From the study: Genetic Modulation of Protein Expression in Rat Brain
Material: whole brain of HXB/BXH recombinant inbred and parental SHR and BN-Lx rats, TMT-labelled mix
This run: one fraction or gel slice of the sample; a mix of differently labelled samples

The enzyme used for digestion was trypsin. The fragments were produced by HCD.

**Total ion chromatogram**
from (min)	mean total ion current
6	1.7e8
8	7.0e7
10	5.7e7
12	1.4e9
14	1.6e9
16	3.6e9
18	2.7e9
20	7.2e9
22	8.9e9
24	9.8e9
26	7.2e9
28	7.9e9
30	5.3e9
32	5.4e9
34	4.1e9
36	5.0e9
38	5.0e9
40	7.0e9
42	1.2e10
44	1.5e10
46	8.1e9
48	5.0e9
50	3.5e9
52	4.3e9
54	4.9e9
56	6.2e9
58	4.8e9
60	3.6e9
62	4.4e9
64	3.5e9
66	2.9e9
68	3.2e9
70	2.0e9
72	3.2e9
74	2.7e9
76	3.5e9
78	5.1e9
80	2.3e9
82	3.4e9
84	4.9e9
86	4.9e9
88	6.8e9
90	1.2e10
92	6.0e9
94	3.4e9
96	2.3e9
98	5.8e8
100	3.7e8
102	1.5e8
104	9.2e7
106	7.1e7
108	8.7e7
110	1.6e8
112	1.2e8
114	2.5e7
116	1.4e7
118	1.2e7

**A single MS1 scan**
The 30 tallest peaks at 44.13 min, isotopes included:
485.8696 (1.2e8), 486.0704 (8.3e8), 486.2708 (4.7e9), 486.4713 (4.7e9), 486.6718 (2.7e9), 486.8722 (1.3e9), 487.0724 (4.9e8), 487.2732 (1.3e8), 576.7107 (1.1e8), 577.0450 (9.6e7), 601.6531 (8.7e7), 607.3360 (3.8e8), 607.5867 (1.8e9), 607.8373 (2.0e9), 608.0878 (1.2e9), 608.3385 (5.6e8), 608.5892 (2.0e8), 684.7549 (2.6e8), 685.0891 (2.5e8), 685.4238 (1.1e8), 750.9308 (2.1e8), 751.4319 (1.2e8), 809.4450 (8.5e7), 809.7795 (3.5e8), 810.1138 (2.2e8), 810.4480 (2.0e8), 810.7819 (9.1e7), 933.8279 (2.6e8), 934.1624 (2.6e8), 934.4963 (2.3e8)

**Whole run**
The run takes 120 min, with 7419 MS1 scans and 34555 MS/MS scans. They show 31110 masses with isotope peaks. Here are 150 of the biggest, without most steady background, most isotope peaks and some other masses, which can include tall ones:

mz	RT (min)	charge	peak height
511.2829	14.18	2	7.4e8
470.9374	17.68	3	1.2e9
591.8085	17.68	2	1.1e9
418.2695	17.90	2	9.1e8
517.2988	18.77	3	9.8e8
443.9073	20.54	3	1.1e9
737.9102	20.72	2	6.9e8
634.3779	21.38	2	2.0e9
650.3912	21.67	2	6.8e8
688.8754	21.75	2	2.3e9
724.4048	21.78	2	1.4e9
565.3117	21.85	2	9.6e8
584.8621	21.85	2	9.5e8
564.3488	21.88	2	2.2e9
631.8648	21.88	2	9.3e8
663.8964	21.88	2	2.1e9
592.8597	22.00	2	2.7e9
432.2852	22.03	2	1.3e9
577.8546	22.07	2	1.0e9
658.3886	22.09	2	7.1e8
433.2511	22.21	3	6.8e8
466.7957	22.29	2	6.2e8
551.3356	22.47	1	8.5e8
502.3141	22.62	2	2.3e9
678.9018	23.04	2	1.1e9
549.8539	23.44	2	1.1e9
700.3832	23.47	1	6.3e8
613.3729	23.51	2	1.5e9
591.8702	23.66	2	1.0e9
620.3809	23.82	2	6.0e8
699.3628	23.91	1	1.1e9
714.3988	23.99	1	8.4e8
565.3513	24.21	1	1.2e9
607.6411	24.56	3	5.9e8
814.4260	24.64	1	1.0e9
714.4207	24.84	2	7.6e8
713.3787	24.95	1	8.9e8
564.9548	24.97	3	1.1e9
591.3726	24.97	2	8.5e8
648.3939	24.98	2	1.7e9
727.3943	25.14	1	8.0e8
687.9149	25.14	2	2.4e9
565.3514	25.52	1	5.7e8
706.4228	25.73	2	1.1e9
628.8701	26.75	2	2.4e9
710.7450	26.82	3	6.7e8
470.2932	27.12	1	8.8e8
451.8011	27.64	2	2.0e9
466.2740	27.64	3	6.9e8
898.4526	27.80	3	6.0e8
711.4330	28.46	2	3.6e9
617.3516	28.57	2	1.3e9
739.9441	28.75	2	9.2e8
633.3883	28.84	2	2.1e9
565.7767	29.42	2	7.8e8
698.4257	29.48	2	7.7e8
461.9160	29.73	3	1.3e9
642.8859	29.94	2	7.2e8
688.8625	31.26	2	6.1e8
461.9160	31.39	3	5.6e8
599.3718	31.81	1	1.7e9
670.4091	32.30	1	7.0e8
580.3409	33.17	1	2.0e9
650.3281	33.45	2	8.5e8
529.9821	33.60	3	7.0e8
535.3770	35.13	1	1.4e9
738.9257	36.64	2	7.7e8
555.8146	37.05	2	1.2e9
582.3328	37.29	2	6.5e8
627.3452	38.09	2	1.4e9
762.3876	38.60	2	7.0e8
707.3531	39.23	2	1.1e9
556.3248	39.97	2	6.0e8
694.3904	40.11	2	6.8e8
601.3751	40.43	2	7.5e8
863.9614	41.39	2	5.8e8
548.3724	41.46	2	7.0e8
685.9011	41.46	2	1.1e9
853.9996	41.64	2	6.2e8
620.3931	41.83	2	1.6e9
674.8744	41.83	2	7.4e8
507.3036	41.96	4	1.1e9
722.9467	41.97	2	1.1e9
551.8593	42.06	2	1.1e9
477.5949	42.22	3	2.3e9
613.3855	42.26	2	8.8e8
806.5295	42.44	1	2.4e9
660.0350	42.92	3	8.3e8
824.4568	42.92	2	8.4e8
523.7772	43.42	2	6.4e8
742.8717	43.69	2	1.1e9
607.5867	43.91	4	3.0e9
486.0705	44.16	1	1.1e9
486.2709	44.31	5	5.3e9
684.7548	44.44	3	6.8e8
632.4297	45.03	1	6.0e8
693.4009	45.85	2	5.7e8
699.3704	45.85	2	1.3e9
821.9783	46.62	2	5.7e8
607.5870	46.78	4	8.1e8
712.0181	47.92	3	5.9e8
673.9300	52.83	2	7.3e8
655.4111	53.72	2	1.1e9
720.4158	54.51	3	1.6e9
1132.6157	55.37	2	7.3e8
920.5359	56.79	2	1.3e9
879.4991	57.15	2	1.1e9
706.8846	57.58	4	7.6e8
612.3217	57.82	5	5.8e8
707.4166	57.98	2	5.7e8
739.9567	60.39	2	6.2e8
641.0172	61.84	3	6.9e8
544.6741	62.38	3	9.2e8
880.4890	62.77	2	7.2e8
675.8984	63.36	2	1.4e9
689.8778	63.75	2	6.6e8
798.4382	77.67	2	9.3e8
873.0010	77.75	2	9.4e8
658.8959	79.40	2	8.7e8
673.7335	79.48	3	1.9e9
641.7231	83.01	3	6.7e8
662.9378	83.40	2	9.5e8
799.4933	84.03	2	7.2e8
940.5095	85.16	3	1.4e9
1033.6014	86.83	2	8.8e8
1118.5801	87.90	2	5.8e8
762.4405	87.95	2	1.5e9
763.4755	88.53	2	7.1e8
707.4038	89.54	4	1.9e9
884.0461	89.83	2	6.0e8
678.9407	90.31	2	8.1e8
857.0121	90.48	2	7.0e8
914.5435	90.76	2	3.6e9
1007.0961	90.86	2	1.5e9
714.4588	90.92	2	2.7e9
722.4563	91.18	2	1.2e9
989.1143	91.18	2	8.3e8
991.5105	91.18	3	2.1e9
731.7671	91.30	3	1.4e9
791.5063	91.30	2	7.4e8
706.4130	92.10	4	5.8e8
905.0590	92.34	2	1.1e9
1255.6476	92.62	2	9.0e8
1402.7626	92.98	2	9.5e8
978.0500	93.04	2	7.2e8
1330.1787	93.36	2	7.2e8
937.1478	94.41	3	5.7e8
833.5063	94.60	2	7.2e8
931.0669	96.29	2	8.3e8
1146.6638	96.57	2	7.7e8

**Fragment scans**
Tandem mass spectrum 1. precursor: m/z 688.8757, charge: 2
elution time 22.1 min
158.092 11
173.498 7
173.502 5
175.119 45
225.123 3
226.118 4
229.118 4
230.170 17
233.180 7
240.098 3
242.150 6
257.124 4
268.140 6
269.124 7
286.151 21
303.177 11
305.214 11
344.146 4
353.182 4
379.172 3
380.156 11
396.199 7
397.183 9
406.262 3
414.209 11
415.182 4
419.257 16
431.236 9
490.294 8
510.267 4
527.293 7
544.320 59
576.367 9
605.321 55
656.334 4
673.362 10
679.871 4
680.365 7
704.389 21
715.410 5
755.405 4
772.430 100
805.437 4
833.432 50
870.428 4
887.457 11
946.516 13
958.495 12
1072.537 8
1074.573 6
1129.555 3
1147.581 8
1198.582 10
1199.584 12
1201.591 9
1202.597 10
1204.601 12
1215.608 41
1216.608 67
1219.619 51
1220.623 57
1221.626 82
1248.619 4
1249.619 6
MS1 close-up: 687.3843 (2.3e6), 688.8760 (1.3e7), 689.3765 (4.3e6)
Top candidate: [+304.2071]-NADVELQQR, probability 99%
Source protein: AP-2 complex subunit alpha (Ap2a1, A0A8I6A4J2)
Interpreted peaks: 158.092 y(1)-NH3, 175.119 y(1), 229.118 VE internal, 242.150 LQ internal, 257.124 QQ internal, 286.151 y(2)-NH3, 303.177 y(2), 305.214 cleaved tag, 344.146 DVE internal, 414.209 y(3)-NH3, 415.182 ADVE internal, 419.257 b(1), 431.236 y(3), 490.294 b(2), 527.293 y(4)-NH3, 544.320 y(4), 605.321 b(3), 656.334 y(5)-NH3, 673.362 y(5), 679.871 precursor-H2O²⁺, 680.365 precursor-NH3²⁺, 704.389 b(4), 755.405 y(6)-NH3, 772.430 y(6), 805.437 a(5), 833.432 b(5), 870.428 y(7)-NH3, 887.457 y(7), 946.516 b(6), 958.495 y(8), 1074.573 b(7)

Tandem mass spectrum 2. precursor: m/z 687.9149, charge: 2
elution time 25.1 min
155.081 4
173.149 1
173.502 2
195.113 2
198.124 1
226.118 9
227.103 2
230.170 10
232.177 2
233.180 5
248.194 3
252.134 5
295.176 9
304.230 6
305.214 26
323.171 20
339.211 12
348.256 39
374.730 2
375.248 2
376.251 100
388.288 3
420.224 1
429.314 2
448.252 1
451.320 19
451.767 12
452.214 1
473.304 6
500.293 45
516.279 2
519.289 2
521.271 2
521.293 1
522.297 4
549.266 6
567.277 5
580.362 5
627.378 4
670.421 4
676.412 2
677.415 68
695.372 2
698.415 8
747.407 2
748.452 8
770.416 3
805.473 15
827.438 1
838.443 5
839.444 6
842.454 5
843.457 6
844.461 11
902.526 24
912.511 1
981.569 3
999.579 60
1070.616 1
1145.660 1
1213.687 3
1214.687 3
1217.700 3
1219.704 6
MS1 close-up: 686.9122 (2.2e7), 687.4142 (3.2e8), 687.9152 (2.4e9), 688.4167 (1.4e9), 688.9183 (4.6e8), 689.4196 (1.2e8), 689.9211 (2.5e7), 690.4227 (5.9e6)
Top candidate: [+304.2071]-APPGAPEK[+304.2071], probability 99%
Source protein: Synaptophysin (Syp, P07825)
Interpreted peaks: 155.081 PG internal, 195.113 PP internal, 226.118 PGA internal, 227.103 PE internal, 252.134 PPG internal, 305.214 cleaved tag, 323.171 PPGA internal, 348.256 a(1), 374.730 y(4)²⁺, 376.251 b(1), 420.224 PPGAP internal, 451.320 y(1), 451.767 y(6)²⁺, 452.214 PGAPE internal, 473.304 b(2), 500.293 y(7)²⁺, 549.266 PPGAPE internal, 580.362 y(2), 627.378 b(4), 670.421 a(5), 677.415 y(3), 698.415 b(5), 748.452 y(4), 805.473 y(5), 902.526 y(6), 981.569 y(7)-H2O, 999.579 y(7)

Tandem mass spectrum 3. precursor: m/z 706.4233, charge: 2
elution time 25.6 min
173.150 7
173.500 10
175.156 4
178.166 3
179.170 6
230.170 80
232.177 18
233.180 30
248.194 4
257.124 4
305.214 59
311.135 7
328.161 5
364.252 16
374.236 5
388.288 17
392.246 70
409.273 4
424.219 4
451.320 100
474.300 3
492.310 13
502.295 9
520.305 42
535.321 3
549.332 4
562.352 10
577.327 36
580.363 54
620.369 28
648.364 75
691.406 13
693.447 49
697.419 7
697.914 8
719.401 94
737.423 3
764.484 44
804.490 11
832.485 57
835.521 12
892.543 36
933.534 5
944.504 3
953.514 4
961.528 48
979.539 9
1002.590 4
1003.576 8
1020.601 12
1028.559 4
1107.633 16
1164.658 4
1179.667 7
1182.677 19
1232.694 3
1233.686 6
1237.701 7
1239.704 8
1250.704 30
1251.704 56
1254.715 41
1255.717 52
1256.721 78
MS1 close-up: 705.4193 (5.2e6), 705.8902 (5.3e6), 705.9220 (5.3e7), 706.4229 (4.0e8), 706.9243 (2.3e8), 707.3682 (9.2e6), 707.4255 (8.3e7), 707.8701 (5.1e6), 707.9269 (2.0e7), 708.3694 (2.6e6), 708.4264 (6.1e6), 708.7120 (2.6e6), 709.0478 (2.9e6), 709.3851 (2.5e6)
Top candidate: [+304.2071]-SQGAALEK[+304.2071], probability 99%
Source protein: Malate dehydrogenase, cytoplasmic (Mdh1, O88989)
Interpreted peaks: 257.124 QGA internal, 305.214 cleaved tag, 328.161 QGAA internal, 364.252 a(1), 374.236 y(4)-NH3²⁺, 392.246 b(1), 451.320 y(1), 492.310 a(2), 502.295 b(2)-H2O, 520.305 b(2), 549.332 a(3), 562.352 y(2)-H2O, 577.327 b(3), 580.363 y(2), 620.369 a(4), 648.364 b(4), 691.406 a(5), 693.447 y(3), 697.419 precursor-H2O²⁺, 697.914 precursor-NH3²⁺, 719.401 b(5), 764.484 y(4), 804.490 a(6), 832.485 b(6), 835.521 y(5), 892.543 y(6), 933.534 a(7), 944.504 b(7)-NH3, 961.528 b(7), 1002.590 y(7)-H2O, 1003.576 y(7)-NH3, 1020.601 y(7)

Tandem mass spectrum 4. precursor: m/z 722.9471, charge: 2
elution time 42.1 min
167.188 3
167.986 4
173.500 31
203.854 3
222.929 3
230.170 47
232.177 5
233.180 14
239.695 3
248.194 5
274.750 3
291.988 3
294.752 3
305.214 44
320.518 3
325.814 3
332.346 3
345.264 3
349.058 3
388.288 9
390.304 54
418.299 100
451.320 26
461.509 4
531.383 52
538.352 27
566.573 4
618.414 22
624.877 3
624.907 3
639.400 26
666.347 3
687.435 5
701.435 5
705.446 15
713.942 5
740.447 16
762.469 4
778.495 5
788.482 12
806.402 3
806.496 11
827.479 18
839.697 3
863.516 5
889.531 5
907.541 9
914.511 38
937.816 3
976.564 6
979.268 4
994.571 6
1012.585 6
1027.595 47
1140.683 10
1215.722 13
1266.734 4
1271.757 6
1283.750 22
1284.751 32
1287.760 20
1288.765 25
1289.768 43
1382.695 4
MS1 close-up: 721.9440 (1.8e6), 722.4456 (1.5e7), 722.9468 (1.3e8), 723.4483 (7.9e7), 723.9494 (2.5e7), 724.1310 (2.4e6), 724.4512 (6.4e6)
Top candidate: [+304.2071]-ILSSTTSK[+304.2071], probability 99%
Source protein: Alpha-internexin (Ina, P23565)
Interpreted peaks: 305.214 cleaved tag, 390.304 a(1), 418.299 b(1), 451.320 y(1), 531.383 b(2), 538.352 y(2), 618.414 b(3), 639.400 y(3), 687.435 b(4)-H2O, 705.446 b(4), 713.942 precursor-H2O²⁺, 740.447 y(4), 778.495 a(5), 788.482 b(5)-H2O, 806.496 b(5), 827.479 y(5), 889.531 b(6)-H2O, 907.541 b(6), 914.511 y(6), 976.564 b(7)-H2O, 994.571 b(7), 1027.595 y(7)

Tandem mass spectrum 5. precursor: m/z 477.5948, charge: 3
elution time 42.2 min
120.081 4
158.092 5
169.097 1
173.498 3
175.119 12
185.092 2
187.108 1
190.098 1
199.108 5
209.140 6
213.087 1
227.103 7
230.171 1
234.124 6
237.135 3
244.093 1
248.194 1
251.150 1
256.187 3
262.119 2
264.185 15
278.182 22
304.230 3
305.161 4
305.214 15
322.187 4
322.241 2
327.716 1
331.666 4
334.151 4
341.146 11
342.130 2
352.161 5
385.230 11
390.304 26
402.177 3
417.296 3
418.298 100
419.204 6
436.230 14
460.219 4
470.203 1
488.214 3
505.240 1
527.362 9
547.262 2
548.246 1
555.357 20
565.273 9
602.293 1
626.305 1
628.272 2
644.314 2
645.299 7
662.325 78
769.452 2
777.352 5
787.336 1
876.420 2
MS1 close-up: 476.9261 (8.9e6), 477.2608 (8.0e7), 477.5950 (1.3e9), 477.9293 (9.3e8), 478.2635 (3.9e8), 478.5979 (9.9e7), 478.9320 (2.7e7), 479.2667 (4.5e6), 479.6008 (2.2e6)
Top candidate: [+304.2071]-LHVDPENFR, probability 99%
Source protein: Hemoglobin subunit beta-2 (P11517) (or a close relative)
Interpreted peaks: 120.081 F immonium, 158.092 y(1)-NH3, 175.119 y(1), 185.092 DP-CO internal, 199.108 PE-CO internal, 209.140 HV-CO internal, 213.087 DP internal, 227.103 PE internal, 234.124 NF-CO internal, 237.135 HV internal, 244.093 EN internal, 262.119 NF internal, 278.182 b(2)²⁺, 305.161 y(2)-NH3, 305.214 cleaved tag, 322.187 y(2), 327.716 b(3)²⁺, 331.666 y(5)²⁺, 341.146 PEN internal, 342.130 DPE internal, 352.161 HVD internal, 385.230 b(4)²⁺, 390.304 a(1), 418.298 b(1), 419.204 y(3)-NH3, 436.230 y(3), 488.214 PENF internal, 527.362 a(2), 547.262 y(4)-H2O, 548.246 y(4)-NH3, 555.357 b(2), 565.273 y(4), 644.314 y(5)-H2O, 645.299 y(5)-NH3, 662.325 y(5), 769.452 b(4), 777.352 y(6), 876.420 y(7)

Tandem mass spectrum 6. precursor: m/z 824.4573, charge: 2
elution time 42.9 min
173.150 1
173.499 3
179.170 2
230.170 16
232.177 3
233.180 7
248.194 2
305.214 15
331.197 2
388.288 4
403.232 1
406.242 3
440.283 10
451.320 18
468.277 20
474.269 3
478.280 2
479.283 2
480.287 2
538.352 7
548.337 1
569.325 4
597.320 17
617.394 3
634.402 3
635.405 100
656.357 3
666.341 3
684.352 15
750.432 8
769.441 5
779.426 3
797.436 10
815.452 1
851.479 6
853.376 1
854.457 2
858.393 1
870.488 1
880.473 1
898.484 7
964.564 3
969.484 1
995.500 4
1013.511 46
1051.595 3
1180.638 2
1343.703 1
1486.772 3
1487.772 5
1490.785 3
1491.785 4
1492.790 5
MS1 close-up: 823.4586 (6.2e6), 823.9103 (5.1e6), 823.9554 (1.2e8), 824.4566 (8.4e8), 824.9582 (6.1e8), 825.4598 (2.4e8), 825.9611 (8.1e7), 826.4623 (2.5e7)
Top candidate: [+304.2071]-YESLTDPSK[+304.2071], probability 99%
Source protein: Heat shock protein HSP 90-alpha (Hsp90aa1, P82995) (or a close relative)
Interpreted peaks: 305.214 cleaved tag, 440.283 a(1), 451.320 y(1), 468.277 b(1), 474.269 y(6)-NH3²⁺, 538.352 y(2), 569.325 a(2), 597.320 b(2), 617.394 y(3)-H2O, 635.405 y(3), 656.357 a(3), 666.341 b(3)-H2O, 684.352 b(3), 750.432 y(4), 769.441 a(4), 779.426 b(4)-H2O, 797.436 b(4), 815.452 precursor-H2O²⁺, 851.479 y(5), 870.488 a(5), 880.473 b(5)-H2O, 898.484 b(5), 964.564 y(6), 995.500 b(6)-H2O, 1013.511 b(6), 1051.595 y(7), 1180.638 y(8)

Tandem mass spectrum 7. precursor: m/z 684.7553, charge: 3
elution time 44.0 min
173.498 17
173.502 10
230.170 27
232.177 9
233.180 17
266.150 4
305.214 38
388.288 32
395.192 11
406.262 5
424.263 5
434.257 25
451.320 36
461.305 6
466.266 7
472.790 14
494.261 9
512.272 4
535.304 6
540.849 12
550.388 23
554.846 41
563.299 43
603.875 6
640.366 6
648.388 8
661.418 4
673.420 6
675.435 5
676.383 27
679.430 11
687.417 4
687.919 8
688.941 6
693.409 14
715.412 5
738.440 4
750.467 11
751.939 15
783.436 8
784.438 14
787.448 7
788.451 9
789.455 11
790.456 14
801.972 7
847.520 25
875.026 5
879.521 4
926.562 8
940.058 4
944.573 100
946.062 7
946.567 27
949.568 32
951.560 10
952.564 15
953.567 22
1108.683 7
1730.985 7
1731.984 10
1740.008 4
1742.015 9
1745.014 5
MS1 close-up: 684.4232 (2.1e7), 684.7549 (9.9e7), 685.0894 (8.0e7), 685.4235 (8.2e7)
Top candidate: [+304.2071]-EEIK[+304.2071]PPAEVK[+304.2071], probability 99%
Source protein: Neurofilament heavy polypeptide (Nefh, P16884)
Interpreted peaks: 266.150 PPA internal, 305.214 cleaved tag, 395.192 PPAE internal, 406.262 a(1), 424.263 y(5)²⁺, 434.257 b(1), 451.320 y(1), 472.790 y(6)²⁺, 494.261 PPAEV internal, 535.304 a(2), 550.388 y(2), 554.846 b(4)²⁺, 563.299 b(2), 648.388 a(3), 661.418 y(3)-H2O, 675.435 EIK[+304.2071] internal, 676.383 b(3), 679.430 y(3), 687.417 b(7)²⁺, 688.941 y(7)²⁺, 750.467 y(4), 751.939 b(8)²⁺, 847.520 y(5), 926.562 y(6)-H2O, 944.573 y(6), 1108.683 b(4)

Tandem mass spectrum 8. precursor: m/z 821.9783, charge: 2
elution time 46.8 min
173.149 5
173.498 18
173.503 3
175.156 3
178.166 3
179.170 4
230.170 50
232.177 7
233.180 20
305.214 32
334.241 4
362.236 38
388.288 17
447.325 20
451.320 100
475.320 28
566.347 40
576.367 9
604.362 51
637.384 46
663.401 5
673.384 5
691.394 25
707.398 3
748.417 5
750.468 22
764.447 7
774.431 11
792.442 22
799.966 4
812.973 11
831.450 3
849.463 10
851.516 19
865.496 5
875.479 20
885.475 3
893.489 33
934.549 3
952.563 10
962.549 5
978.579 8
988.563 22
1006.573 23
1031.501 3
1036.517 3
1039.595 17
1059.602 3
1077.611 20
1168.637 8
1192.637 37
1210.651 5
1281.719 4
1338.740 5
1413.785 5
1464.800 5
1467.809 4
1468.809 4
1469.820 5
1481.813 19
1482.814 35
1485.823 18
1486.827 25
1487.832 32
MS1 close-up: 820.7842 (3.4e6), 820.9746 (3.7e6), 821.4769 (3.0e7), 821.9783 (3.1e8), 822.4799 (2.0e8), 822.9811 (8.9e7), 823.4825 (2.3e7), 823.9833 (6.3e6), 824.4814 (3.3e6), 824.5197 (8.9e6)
Top candidate: [+304.2071]-GLESTTLADK[+304.2071], probability 99%
Source protein: Cysteine and glycine-rich protein 1 (Csrp1, P47875)
Interpreted peaks: 305.214 cleaved tag, 334.241 a(1), 362.236 b(1), 447.325 a(2), 451.320 y(1), 475.320 b(2), 566.347 y(2), 576.367 a(3), 604.362 b(3), 637.384 y(3), 663.401 a(4), 673.384 b(4)-H2O, 691.394 b(4), 750.468 y(4), 764.447 a(5), 774.431 b(5)-H2O, 792.442 b(5), 812.973 precursor-H2O²⁺, 851.516 y(5), 865.496 a(6), 875.479 b(6)-H2O, 893.489 b(6), 934.549 y(6)-H2O, 952.563 y(6), 978.579 a(7), 988.563 b(7)-H2O, 1006.573 b(7), 1039.595 y(7), 1059.602 b(8)-H2O, 1077.611 b(8), 1168.637 y(8), 1192.637 b(9), 1281.719 y(9)

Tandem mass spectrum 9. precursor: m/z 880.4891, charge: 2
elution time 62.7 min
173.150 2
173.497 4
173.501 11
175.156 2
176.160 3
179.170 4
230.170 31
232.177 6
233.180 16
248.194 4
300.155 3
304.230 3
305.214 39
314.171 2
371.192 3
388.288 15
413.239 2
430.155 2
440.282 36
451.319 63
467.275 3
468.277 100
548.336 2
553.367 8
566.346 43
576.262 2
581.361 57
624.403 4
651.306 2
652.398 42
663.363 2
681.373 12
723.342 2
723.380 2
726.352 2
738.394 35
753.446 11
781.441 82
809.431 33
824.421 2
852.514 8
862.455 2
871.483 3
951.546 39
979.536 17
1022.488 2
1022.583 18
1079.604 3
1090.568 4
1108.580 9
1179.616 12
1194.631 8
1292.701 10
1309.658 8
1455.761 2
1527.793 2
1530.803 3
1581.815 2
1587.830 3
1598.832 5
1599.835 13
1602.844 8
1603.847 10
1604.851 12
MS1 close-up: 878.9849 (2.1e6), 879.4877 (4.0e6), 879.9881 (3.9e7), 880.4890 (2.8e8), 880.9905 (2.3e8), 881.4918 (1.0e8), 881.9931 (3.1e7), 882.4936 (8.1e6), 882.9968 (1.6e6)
Top candidate: [+304.2071]-YLAEVAAGDDK[+304.2071], probability 99%
Source protein: 14-3-3 protein zeta/delta (Ywhaz, P63102)
Interpreted peaks: 300.155 AEV internal, 305.214 cleaved tag, 314.171 LAE internal, 371.192 AEVA internal, 413.239 LAEV internal, 440.282 a(1), 451.319 y(1), 468.277 b(1), 548.336 y(2)-H2O, 553.367 a(2), 566.346 y(2), 581.361 b(2), 624.403 a(3), 652.398 b(3), 663.363 y(3)-H2O, 681.373 y(3), 738.394 y(4), 753.446 a(4), 781.441 b(4), 809.431 y(5), 862.455 y(6)-H2O, 871.483 precursor-H2O²⁺, 951.546 b(6), 979.536 y(7), 1022.583 b(7), 1079.604 b(8), 1090.568 y(8)-H2O, 1108.580 y(8), 1179.616 y(9), 1194.631 b(9), 1292.701 y(10), 1309.658 b(10)

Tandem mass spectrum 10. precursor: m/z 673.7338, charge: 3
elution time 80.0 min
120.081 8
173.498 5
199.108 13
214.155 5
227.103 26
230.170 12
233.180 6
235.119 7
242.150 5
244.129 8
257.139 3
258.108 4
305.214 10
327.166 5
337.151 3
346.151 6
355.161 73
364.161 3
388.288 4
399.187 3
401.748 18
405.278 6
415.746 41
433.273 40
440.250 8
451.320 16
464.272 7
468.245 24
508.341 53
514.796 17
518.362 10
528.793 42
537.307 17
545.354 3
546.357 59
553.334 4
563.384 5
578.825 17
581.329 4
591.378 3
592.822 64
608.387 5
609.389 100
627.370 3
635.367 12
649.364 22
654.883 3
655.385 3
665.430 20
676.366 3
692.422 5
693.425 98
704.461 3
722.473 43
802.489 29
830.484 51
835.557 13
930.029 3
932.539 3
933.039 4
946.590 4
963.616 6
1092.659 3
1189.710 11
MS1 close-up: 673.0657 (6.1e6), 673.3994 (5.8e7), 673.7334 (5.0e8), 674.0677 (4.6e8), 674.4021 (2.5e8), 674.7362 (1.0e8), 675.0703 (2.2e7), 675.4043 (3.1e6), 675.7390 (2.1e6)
Top candidate: [+304.2071]-QLFHPEQLITGK[+304.2071], probability 99%
Source protein: Tubulin alpha-1B chain (Tuba1b, Q6P9V9) (or a close relative)
Interpreted peaks: 120.081 F immonium, 199.108 PE-CO internal, 214.155 QL-CO internal, 227.103 PE internal, 235.119 HP internal, 242.150 QL internal, 258.108 EQ internal, 305.214 cleaved tag, 337.151 PEQ-H2O internal, 346.151 HPE-H2O internal, 355.161 PEQ internal, 364.161 HPE internal, 405.278 a(1), 415.746 b(4)²⁺, 433.273 b(1), 451.320 y(1), 464.272 b(5)²⁺, 468.245 PEQL internal, 508.341 y(2), 518.362 a(2), 528.793 b(6)²⁺, 546.357 b(2), 581.329 PEQLI internal, 591.378 y(3)-H2O, 592.822 b(7)²⁺, 609.389 y(3), 649.364 b(8)²⁺, 654.883 y(9)-H2O²⁺, 655.385 y(9)-H2O²⁺ iso1, 665.430 a(3), 693.425 b(3), 704.461 y(4)-H2O, 722.473 y(4), 802.489 a(4), 830.484 b(4), 835.557 y(5), 946.590 y(6)-NH3, 963.616 y(6), 1092.659 y(7), 1189.710 y(8)

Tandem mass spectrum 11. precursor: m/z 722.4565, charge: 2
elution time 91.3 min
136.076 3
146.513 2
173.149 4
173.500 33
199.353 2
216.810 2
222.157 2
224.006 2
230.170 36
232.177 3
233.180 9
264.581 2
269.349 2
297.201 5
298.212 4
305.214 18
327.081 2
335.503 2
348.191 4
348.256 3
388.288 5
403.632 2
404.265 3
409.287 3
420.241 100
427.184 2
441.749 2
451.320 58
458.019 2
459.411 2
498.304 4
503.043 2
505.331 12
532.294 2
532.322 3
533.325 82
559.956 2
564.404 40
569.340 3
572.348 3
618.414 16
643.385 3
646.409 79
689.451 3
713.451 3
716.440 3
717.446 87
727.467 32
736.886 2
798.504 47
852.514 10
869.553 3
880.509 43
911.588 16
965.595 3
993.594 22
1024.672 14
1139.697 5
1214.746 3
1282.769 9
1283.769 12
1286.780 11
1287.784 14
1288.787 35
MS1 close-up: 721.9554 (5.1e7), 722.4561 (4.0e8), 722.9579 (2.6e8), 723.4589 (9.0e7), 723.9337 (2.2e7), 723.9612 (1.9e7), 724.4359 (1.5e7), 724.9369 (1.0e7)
Top candidate: [+304.2071]-DLLFSIK[+304.2071], probability 85%
Source protein: RCG37539, isoform CRA_b (rCG_37539, A6KIC2)
Interpreted peaks: 305.214 cleaved tag, 348.191 LFS internal, 420.241 b(1), 451.320 y(1), 505.331 a(2), 533.325 b(2), 564.404 y(2), 618.414 a(3), 646.409 b(3), 713.451 precursor-H2O²⁺, 798.504 y(4), 852.514 a(5), 880.509 b(5), 911.588 y(5), 965.595 a(6), 993.594 b(6), 1024.672 y(6)

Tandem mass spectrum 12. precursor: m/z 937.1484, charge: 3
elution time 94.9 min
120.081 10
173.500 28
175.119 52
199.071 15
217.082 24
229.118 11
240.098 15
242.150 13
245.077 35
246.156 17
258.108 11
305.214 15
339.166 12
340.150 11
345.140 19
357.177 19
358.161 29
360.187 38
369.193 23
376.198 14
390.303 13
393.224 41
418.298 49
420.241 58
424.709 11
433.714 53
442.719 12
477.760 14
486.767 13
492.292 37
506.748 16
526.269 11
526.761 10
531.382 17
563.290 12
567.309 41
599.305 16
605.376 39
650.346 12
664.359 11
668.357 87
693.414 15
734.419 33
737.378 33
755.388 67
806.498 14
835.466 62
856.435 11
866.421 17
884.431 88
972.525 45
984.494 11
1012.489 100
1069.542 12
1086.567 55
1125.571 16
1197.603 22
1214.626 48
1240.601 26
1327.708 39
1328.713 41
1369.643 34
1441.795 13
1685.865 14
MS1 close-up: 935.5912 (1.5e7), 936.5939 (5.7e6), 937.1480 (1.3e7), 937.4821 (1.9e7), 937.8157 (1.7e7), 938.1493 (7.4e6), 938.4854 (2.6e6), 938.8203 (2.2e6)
Top candidate: [+304.2071]-DFTSEQIDEILQNHTEIVFAR, probability 99%
Source protein: Sodium/potassium-transporting ATPase subunit alpha-3 (Atp1a3, P06687)
Interpreted peaks: 120.081 F immonium, 175.119 y(1), 199.071 SE-H2O internal, 217.082 SE internal, 229.118 ID internal, 240.098 EQ-H2O internal, 242.150 QI internal, 245.077 DE internal, 246.156 y(2), 258.108 EQ internal, 305.214 cleaved tag, 340.150 IDE-H2O internal, 345.140 SEQ internal, 357.177 QID internal, 358.161 IDE internal, 376.198 y(3)-NH3, 393.224 y(3), 420.241 b(1), 477.760 y(8)-H2O²⁺, 486.767 y(8)²⁺, 492.292 y(4), 567.309 b(2), 599.305 y(10)-NH3²⁺, 605.376 y(5), 650.346 b(3)-H2O, 664.359 y(11)²⁺, 668.357 b(3), 734.419 y(6), 737.378 b(4)-H2O, 755.388 b(4), 835.466 y(7), 856.435 a(5), 866.421 b(5)-H2O, 884.431 b(5), 972.525 y(8), 984.494 a(6), 1012.489 b(6), 1069.542 y(9)-NH3, 1086.567 y(9), 1125.571 b(7), 1197.603 y(10)-NH3, 1214.626 y(10), 1240.601 b(8), 1327.708 y(11), 1328.713 y(11) iso1, 1369.643 b(9)

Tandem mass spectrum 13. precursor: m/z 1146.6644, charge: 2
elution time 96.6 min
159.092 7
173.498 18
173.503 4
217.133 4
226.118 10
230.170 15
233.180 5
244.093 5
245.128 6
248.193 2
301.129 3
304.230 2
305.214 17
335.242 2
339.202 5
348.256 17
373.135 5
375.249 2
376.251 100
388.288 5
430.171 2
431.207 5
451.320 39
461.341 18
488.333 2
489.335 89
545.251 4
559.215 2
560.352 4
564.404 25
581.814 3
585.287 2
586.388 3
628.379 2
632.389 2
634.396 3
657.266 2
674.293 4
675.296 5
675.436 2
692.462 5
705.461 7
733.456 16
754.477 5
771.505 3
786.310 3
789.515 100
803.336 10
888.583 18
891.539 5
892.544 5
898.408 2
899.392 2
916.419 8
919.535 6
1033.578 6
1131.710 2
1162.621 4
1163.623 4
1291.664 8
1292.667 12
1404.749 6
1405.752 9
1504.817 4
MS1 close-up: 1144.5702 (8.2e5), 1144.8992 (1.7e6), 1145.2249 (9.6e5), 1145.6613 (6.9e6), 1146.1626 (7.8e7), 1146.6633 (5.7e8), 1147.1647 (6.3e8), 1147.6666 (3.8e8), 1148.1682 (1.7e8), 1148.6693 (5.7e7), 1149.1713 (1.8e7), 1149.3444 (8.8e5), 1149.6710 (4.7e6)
Top candidate: [+304.2071]-ALPFWNEEIVPQIK[+304.2071], probability 99%
Source protein: Phosphoglycerate mutase 1 (Pgam1, P25113)
Interpreted peaks: 159.092 W immonium, 217.133 PF-CO internal, 226.118 PQ internal, 244.093 NE internal, 245.128 PF internal, 301.129 WN internal, 305.214 cleaved tag, 339.202 PQI internal, 348.256 a(1), 373.135 NEE internal, 376.251 b(1), 430.171 WNE internal, 431.207 PFW internal, 451.320 y(1), 461.341 a(2), 489.335 b(2), 545.251 PFWN internal, 559.215 WNEE internal, 564.404 y(2), 586.388 b(3), 674.293 PFWNE internal, 675.436 y(3)-NH3, 692.462 y(3), 705.461 a(4), 733.456 b(4), 771.505 y(4)-H2O, 789.515 y(4), 803.336 PFWNEE internal, 888.583 y(5), 891.539 a(5), 892.544 a(5) iso1, 919.535 b(5), 1033.578 b(6), 1162.621 b(7), 1163.623 b(7) iso1, 1291.664 b(8), 1292.667 b(8) iso1, 1404.749 b(9), 1405.752 b(9) iso1

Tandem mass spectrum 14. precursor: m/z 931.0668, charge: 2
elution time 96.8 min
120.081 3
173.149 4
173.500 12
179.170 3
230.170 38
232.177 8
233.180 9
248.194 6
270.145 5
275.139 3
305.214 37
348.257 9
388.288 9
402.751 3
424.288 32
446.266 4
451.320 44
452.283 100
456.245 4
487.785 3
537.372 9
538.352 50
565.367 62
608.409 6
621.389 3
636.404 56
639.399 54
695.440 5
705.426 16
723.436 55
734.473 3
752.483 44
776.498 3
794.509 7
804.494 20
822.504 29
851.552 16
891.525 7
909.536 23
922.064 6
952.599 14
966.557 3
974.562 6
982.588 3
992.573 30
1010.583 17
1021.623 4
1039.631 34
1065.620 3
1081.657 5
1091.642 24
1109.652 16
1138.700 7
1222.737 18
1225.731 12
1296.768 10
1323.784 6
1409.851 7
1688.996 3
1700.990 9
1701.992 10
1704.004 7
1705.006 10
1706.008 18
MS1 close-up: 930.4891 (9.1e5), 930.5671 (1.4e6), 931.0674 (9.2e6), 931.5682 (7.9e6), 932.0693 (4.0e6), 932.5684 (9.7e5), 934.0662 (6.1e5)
Top candidate: [+304.2071]-FLASVSTVLTSK[+304.2071], probability 99%
Source protein: Hemoglobin subunit alpha-1/2 (Hba1, P01946) (or a close relative)
Interpreted peaks: 120.081 F immonium, 305.214 cleaved tag, 424.288 a(1), 451.320 y(1), 452.283 b(1), 537.372 a(2), 538.352 y(2), 565.367 b(2), 608.409 a(3), 621.389 y(3)-H2O, 636.404 b(3), 639.399 y(3), 695.440 a(4), 705.426 y(11)²⁺, 723.436 b(4), 734.473 y(4)-H2O, 752.483 y(4), 794.509 a(5), 804.494 b(5)-H2O, 822.504 b(5), 851.552 y(5), 891.525 b(6)-H2O, 909.536 b(6), 922.064 precursor-H2O²⁺, 952.599 y(6), 982.588 a(7), 992.573 b(7)-H2O, 1010.583 b(7), 1021.623 y(7)-H2O, 1039.631 y(7), 1081.657 a(8), 1091.642 b(8)-H2O, 1109.652 b(8), 1138.700 y(8), 1222.737 b(9), 1225.731 y(9), 1296.768 y(10), 1323.784 b(10), 1409.851 y(11)

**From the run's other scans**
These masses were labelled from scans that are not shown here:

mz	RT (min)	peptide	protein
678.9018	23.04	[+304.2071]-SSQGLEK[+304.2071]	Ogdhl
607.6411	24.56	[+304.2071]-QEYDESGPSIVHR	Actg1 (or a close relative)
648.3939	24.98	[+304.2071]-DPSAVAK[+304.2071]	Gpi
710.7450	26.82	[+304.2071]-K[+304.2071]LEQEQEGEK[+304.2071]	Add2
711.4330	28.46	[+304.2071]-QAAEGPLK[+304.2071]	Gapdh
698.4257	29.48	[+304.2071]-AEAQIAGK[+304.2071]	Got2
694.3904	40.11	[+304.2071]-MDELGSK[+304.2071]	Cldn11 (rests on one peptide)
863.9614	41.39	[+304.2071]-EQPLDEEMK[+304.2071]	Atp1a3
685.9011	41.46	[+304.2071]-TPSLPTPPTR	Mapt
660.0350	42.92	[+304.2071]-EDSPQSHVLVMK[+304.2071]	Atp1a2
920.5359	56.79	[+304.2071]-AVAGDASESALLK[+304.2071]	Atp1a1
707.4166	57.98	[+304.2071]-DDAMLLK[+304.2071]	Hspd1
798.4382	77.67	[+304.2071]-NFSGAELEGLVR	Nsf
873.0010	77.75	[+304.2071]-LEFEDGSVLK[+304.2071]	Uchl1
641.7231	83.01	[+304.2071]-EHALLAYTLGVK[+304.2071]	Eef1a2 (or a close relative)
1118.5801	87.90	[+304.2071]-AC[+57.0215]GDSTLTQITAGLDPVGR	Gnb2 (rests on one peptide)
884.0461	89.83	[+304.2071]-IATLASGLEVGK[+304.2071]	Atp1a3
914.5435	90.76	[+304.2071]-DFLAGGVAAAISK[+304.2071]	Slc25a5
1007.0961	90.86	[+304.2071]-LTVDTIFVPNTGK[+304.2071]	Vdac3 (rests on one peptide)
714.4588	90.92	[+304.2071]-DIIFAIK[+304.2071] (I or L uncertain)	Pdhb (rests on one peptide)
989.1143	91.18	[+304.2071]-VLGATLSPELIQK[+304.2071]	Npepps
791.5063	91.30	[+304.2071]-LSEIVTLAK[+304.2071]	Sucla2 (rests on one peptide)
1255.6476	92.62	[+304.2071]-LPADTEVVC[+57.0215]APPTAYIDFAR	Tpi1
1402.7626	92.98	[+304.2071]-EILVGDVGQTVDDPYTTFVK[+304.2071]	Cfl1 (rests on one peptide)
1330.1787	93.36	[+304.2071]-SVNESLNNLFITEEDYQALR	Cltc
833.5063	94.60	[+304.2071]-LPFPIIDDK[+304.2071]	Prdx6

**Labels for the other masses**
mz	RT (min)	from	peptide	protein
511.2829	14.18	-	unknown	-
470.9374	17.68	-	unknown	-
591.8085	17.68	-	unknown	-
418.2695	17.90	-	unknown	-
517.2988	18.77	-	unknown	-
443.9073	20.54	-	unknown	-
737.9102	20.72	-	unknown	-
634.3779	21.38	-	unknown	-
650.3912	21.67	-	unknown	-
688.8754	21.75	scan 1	[+304.2071]-NADVELQQR	Ap2a1
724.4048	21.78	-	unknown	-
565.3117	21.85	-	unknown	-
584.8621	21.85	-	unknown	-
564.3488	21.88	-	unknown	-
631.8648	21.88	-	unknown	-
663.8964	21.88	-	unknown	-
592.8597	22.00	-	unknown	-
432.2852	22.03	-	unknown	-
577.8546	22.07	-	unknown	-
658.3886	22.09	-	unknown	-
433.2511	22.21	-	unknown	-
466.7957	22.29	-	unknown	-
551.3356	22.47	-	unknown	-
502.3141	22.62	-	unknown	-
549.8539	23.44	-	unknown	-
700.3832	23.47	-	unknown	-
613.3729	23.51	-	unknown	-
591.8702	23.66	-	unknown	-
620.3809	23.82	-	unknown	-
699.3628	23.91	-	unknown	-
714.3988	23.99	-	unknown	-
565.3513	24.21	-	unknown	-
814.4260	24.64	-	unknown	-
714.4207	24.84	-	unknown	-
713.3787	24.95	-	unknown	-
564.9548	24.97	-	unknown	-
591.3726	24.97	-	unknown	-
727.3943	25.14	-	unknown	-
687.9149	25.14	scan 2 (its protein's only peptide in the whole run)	[+304.2071]-APPGAPEK[+304.2071]	Syp (rests on one peptide)
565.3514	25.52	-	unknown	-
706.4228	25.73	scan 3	[+304.2071]-SQGAALEK[+304.2071]	Mdh1
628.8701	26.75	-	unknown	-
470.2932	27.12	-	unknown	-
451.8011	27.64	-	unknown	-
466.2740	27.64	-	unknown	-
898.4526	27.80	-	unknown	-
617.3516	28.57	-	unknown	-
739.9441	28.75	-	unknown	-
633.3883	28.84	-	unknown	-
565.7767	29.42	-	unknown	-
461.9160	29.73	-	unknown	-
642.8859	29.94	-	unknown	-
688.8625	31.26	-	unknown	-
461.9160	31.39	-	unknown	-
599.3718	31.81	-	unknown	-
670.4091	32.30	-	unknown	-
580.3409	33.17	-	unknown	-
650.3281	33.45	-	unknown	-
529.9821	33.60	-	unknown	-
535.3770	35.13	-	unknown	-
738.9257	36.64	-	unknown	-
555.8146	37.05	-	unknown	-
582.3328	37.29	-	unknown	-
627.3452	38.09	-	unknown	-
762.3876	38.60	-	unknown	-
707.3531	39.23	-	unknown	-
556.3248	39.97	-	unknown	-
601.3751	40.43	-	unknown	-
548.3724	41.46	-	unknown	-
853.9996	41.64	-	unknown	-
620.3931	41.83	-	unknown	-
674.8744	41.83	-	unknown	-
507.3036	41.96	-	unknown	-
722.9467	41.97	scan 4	[+304.2071]-ILSSTTSK[+304.2071]	Ina
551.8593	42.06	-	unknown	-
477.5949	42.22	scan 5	[+304.2071]-LHVDPENFR	Hemoglobin subunit beta-2 (P11517) (or a close relative)
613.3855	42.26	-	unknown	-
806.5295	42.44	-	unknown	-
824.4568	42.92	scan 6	[+304.2071]-YESLTDPSK[+304.2071]	Hsp90aa1 (or a close relative)
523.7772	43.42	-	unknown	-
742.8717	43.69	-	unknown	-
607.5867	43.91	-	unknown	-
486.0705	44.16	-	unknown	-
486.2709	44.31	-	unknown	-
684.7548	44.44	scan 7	[+304.2071]-EEIK[+304.2071]PPAEVK[+304.2071]	Nefh
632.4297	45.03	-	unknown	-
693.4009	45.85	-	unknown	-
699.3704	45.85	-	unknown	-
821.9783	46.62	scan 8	[+304.2071]-GLESTTLADK[+304.2071]	Csrp1
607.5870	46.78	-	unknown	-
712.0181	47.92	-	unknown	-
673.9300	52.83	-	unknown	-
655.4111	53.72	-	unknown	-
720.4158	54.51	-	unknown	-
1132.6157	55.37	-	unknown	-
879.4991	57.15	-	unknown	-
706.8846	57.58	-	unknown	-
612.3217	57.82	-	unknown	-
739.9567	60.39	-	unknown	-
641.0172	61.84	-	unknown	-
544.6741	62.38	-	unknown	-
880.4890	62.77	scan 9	[+304.2071]-YLAEVAAGDDK[+304.2071]	Ywhaz
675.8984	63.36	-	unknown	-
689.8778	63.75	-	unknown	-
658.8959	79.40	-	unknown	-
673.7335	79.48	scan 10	[+304.2071]-QLFHPEQLITGK[+304.2071]	Tuba1b (or a close relative)
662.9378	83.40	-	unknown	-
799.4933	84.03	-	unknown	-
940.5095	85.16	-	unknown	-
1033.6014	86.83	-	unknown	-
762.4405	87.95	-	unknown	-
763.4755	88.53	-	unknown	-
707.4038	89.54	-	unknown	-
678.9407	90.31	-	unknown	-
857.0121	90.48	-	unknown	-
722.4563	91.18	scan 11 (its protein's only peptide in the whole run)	[+304.2071]-DLLFSIK[+304.2071]	RCG37539, isoform CRA_b (A6KIC2) (rests on one peptide)
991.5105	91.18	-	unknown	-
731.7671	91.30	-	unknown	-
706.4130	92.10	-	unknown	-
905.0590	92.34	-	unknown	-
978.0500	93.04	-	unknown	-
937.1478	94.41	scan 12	[+304.2071]-DFTSEQIDEILQNHTEIVFAR	Atp1a3
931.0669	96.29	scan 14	[+304.2071]-FLASVSTVLTSK[+304.2071]	Hba1 (or a close relative)
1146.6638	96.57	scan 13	[+304.2071]-ALPFWNEEIVPQIK[+304.2071]	Pgam1

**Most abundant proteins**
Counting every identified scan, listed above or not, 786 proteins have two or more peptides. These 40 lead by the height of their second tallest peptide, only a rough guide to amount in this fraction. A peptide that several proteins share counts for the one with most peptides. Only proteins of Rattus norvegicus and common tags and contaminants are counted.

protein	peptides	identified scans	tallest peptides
Clathrin heavy chain 1 (Cltc, P11442)	9	36	7.2e8 6.8e8 2.2e8
Sodium/potassium-transporting ATPase subunit alpha-3 (Atp1a3, P06687)	6	90	6.0e8 5.8e8 5.7e8
Alpha-synuclein (Snca, P37377)	3	8	1.6e9 5.0e8 1.4e7
14-3-3 protein zeta/delta (Ywhaz, P63102)	5	49	7.2e8 4.9e8 4.3e8
Triosephosphate isomerase (Tpi1, P48500)	2	15	9.0e8 4.8e8
Neurofilament heavy polypeptide (Nefh, P16884)	4	25	6.8e8 4.0e8 3.6e8
Hemoglobin subunit alpha-1/2 (Hba1, P01946)	5	18	8.3e8 4.0e8 2.7e8
Contactin-1 (Cntn1, Q63198)	5	23	4.2e8 3.3e8 3.4e7
Plasma membrane calcium-transporting ATPase 2 (Atp2b2, P11506)	5	16	4.0e8 3.3e8 1.5e8
Microtubule-associated protein 1A (Map1a, P34926)	12	32	3.4e8 3.2e8 2.0e8
Tubulin alpha-1B chain (Tuba1b, Q6P9V9) (or a close relative)	8	76	1.9e9 2.7e8 1.2e7
Pyruvate kinase PKM (Pkm, P11980)	4	13	4.0e8 2.7e8 1.0e8
Cytochrome b-c1 complex subunit 1, mitochondrial (Uqcrc1, Q68FY0)	4	17	2.9e8 2.6e8 1.6e8
60 kDa heat shock protein, mitochondrial (Hspd1, P63039)	4	38	5.7e8 2.4e8 2.0e8
Spectrin alpha chain, non-erythrocytic 1 (Sptan1, P16086)	20	64	2.8e8 2.3e8 1.4e8
Dihydropyrimidinase-related protein 3 (Dpysl3, Q62952)	5	12	2.8e9 2.3e8 7.7e7
Ankyrin 2 (Ank2, A0A0G2KAS9)	14	42	2.7e8 2.2e8 1.5e8
Spectrin beta chain (Sptbn1, A6JQC5)	11	31	5.3e8 2.2e8 2.0e8
Actin, cytoplasmic 2 (Actg1, P63259) (or a close relative)	9	20	5.9e8 2.2e8 4.6e7
Glucose-6-phosphate isomerase (Gpi, Q6P6V0)	4	22	1.7e9 2.1e8 8.7e7
Hexokinase-1 (Hk1, P05708)	3	8	3.6e8 2.1e8 6.0e5
Spectrin beta chain, non-erythrocytic 2 (Sptbn2, Q9QWN8)	8	24	2.3e8 1.9e8 1.1e8
MICOS complex subunit Mic60 (Immt, Q3KR86)	3	14	3.3e8 1.8e8 1.6e8
Cofilin 2, muscle (Predicted), isoform CRA_b (Cfl2, A6HBL2)	3	10	1.9e8 1.7e8 2.1e7
Septin-7 (Septin7, Q9WVC0)	3	9	1.8e8 1.7e8 9.6e6
Sodium/potassium-transporting ATPase subunit alpha-2 (Atp1a2, P06686)	10	80	8.3e8 1.6e8 1.5e8
Heat shock protein HSP 90-alpha (Hsp90aa1, P82995)	8	21	8.4e8 1.5e8 5.0e7
Trafficking protein particle complex subunit 3 (Trappc3, Q5U1Z2)	2	6	1.6e8 1.5e8
Hemoglobin subunit beta-2 (P11517)	6	27	2.3e9 1.3e8 1.3e7
Programmed cell death 6-interacting protein (Pdcd6ip, Q9QZA2)	4	19	1.4e8 1.3e8 2.5e7
T-complex protein 1 subunit epsilon (Cct5, Q68FQ0)	2	13	3.0e8 1.3e8
Large ribosomal subunit protein eL28 (Rpl28, P17702)	2	7	1.5e8 1.3e8
Vesicle-fusing ATPase (Nsf, Q9QUL6)	5	38	9.3e8 1.2e8 1.2e8
Vimentin (Vim, P31000)	7	21	2.2e8 1.2e8 3.5e7
Protein kinase C and casein kinase substrate in neurons protein 1 (Pacsin1, Q9Z0W5)	2	19	3.8e8 1.2e8
Ubiquitin carboxyl-terminal hydrolase isozyme L1 (Uchl1, Q00981)	2	15	9.4e8 1.2e8
Heterogeneous nuclear ribonucleoprotein A0 (Hnrnpa0, A0ABK0LU98)	2	6	1.2e8 1.2e8
Myelin basic protein (Mbp, P02688)	4	32	8.5e8 1.1e8 4.7e7
Tubulin beta-3 chain (Tubb3, Q4QRB4)	8	30	2.5e8 1.1e8 3.8e7
Microtubule-associated protein 1B (Map1b, P15205)	10	22	3.1e8 1.0e8 8.8e7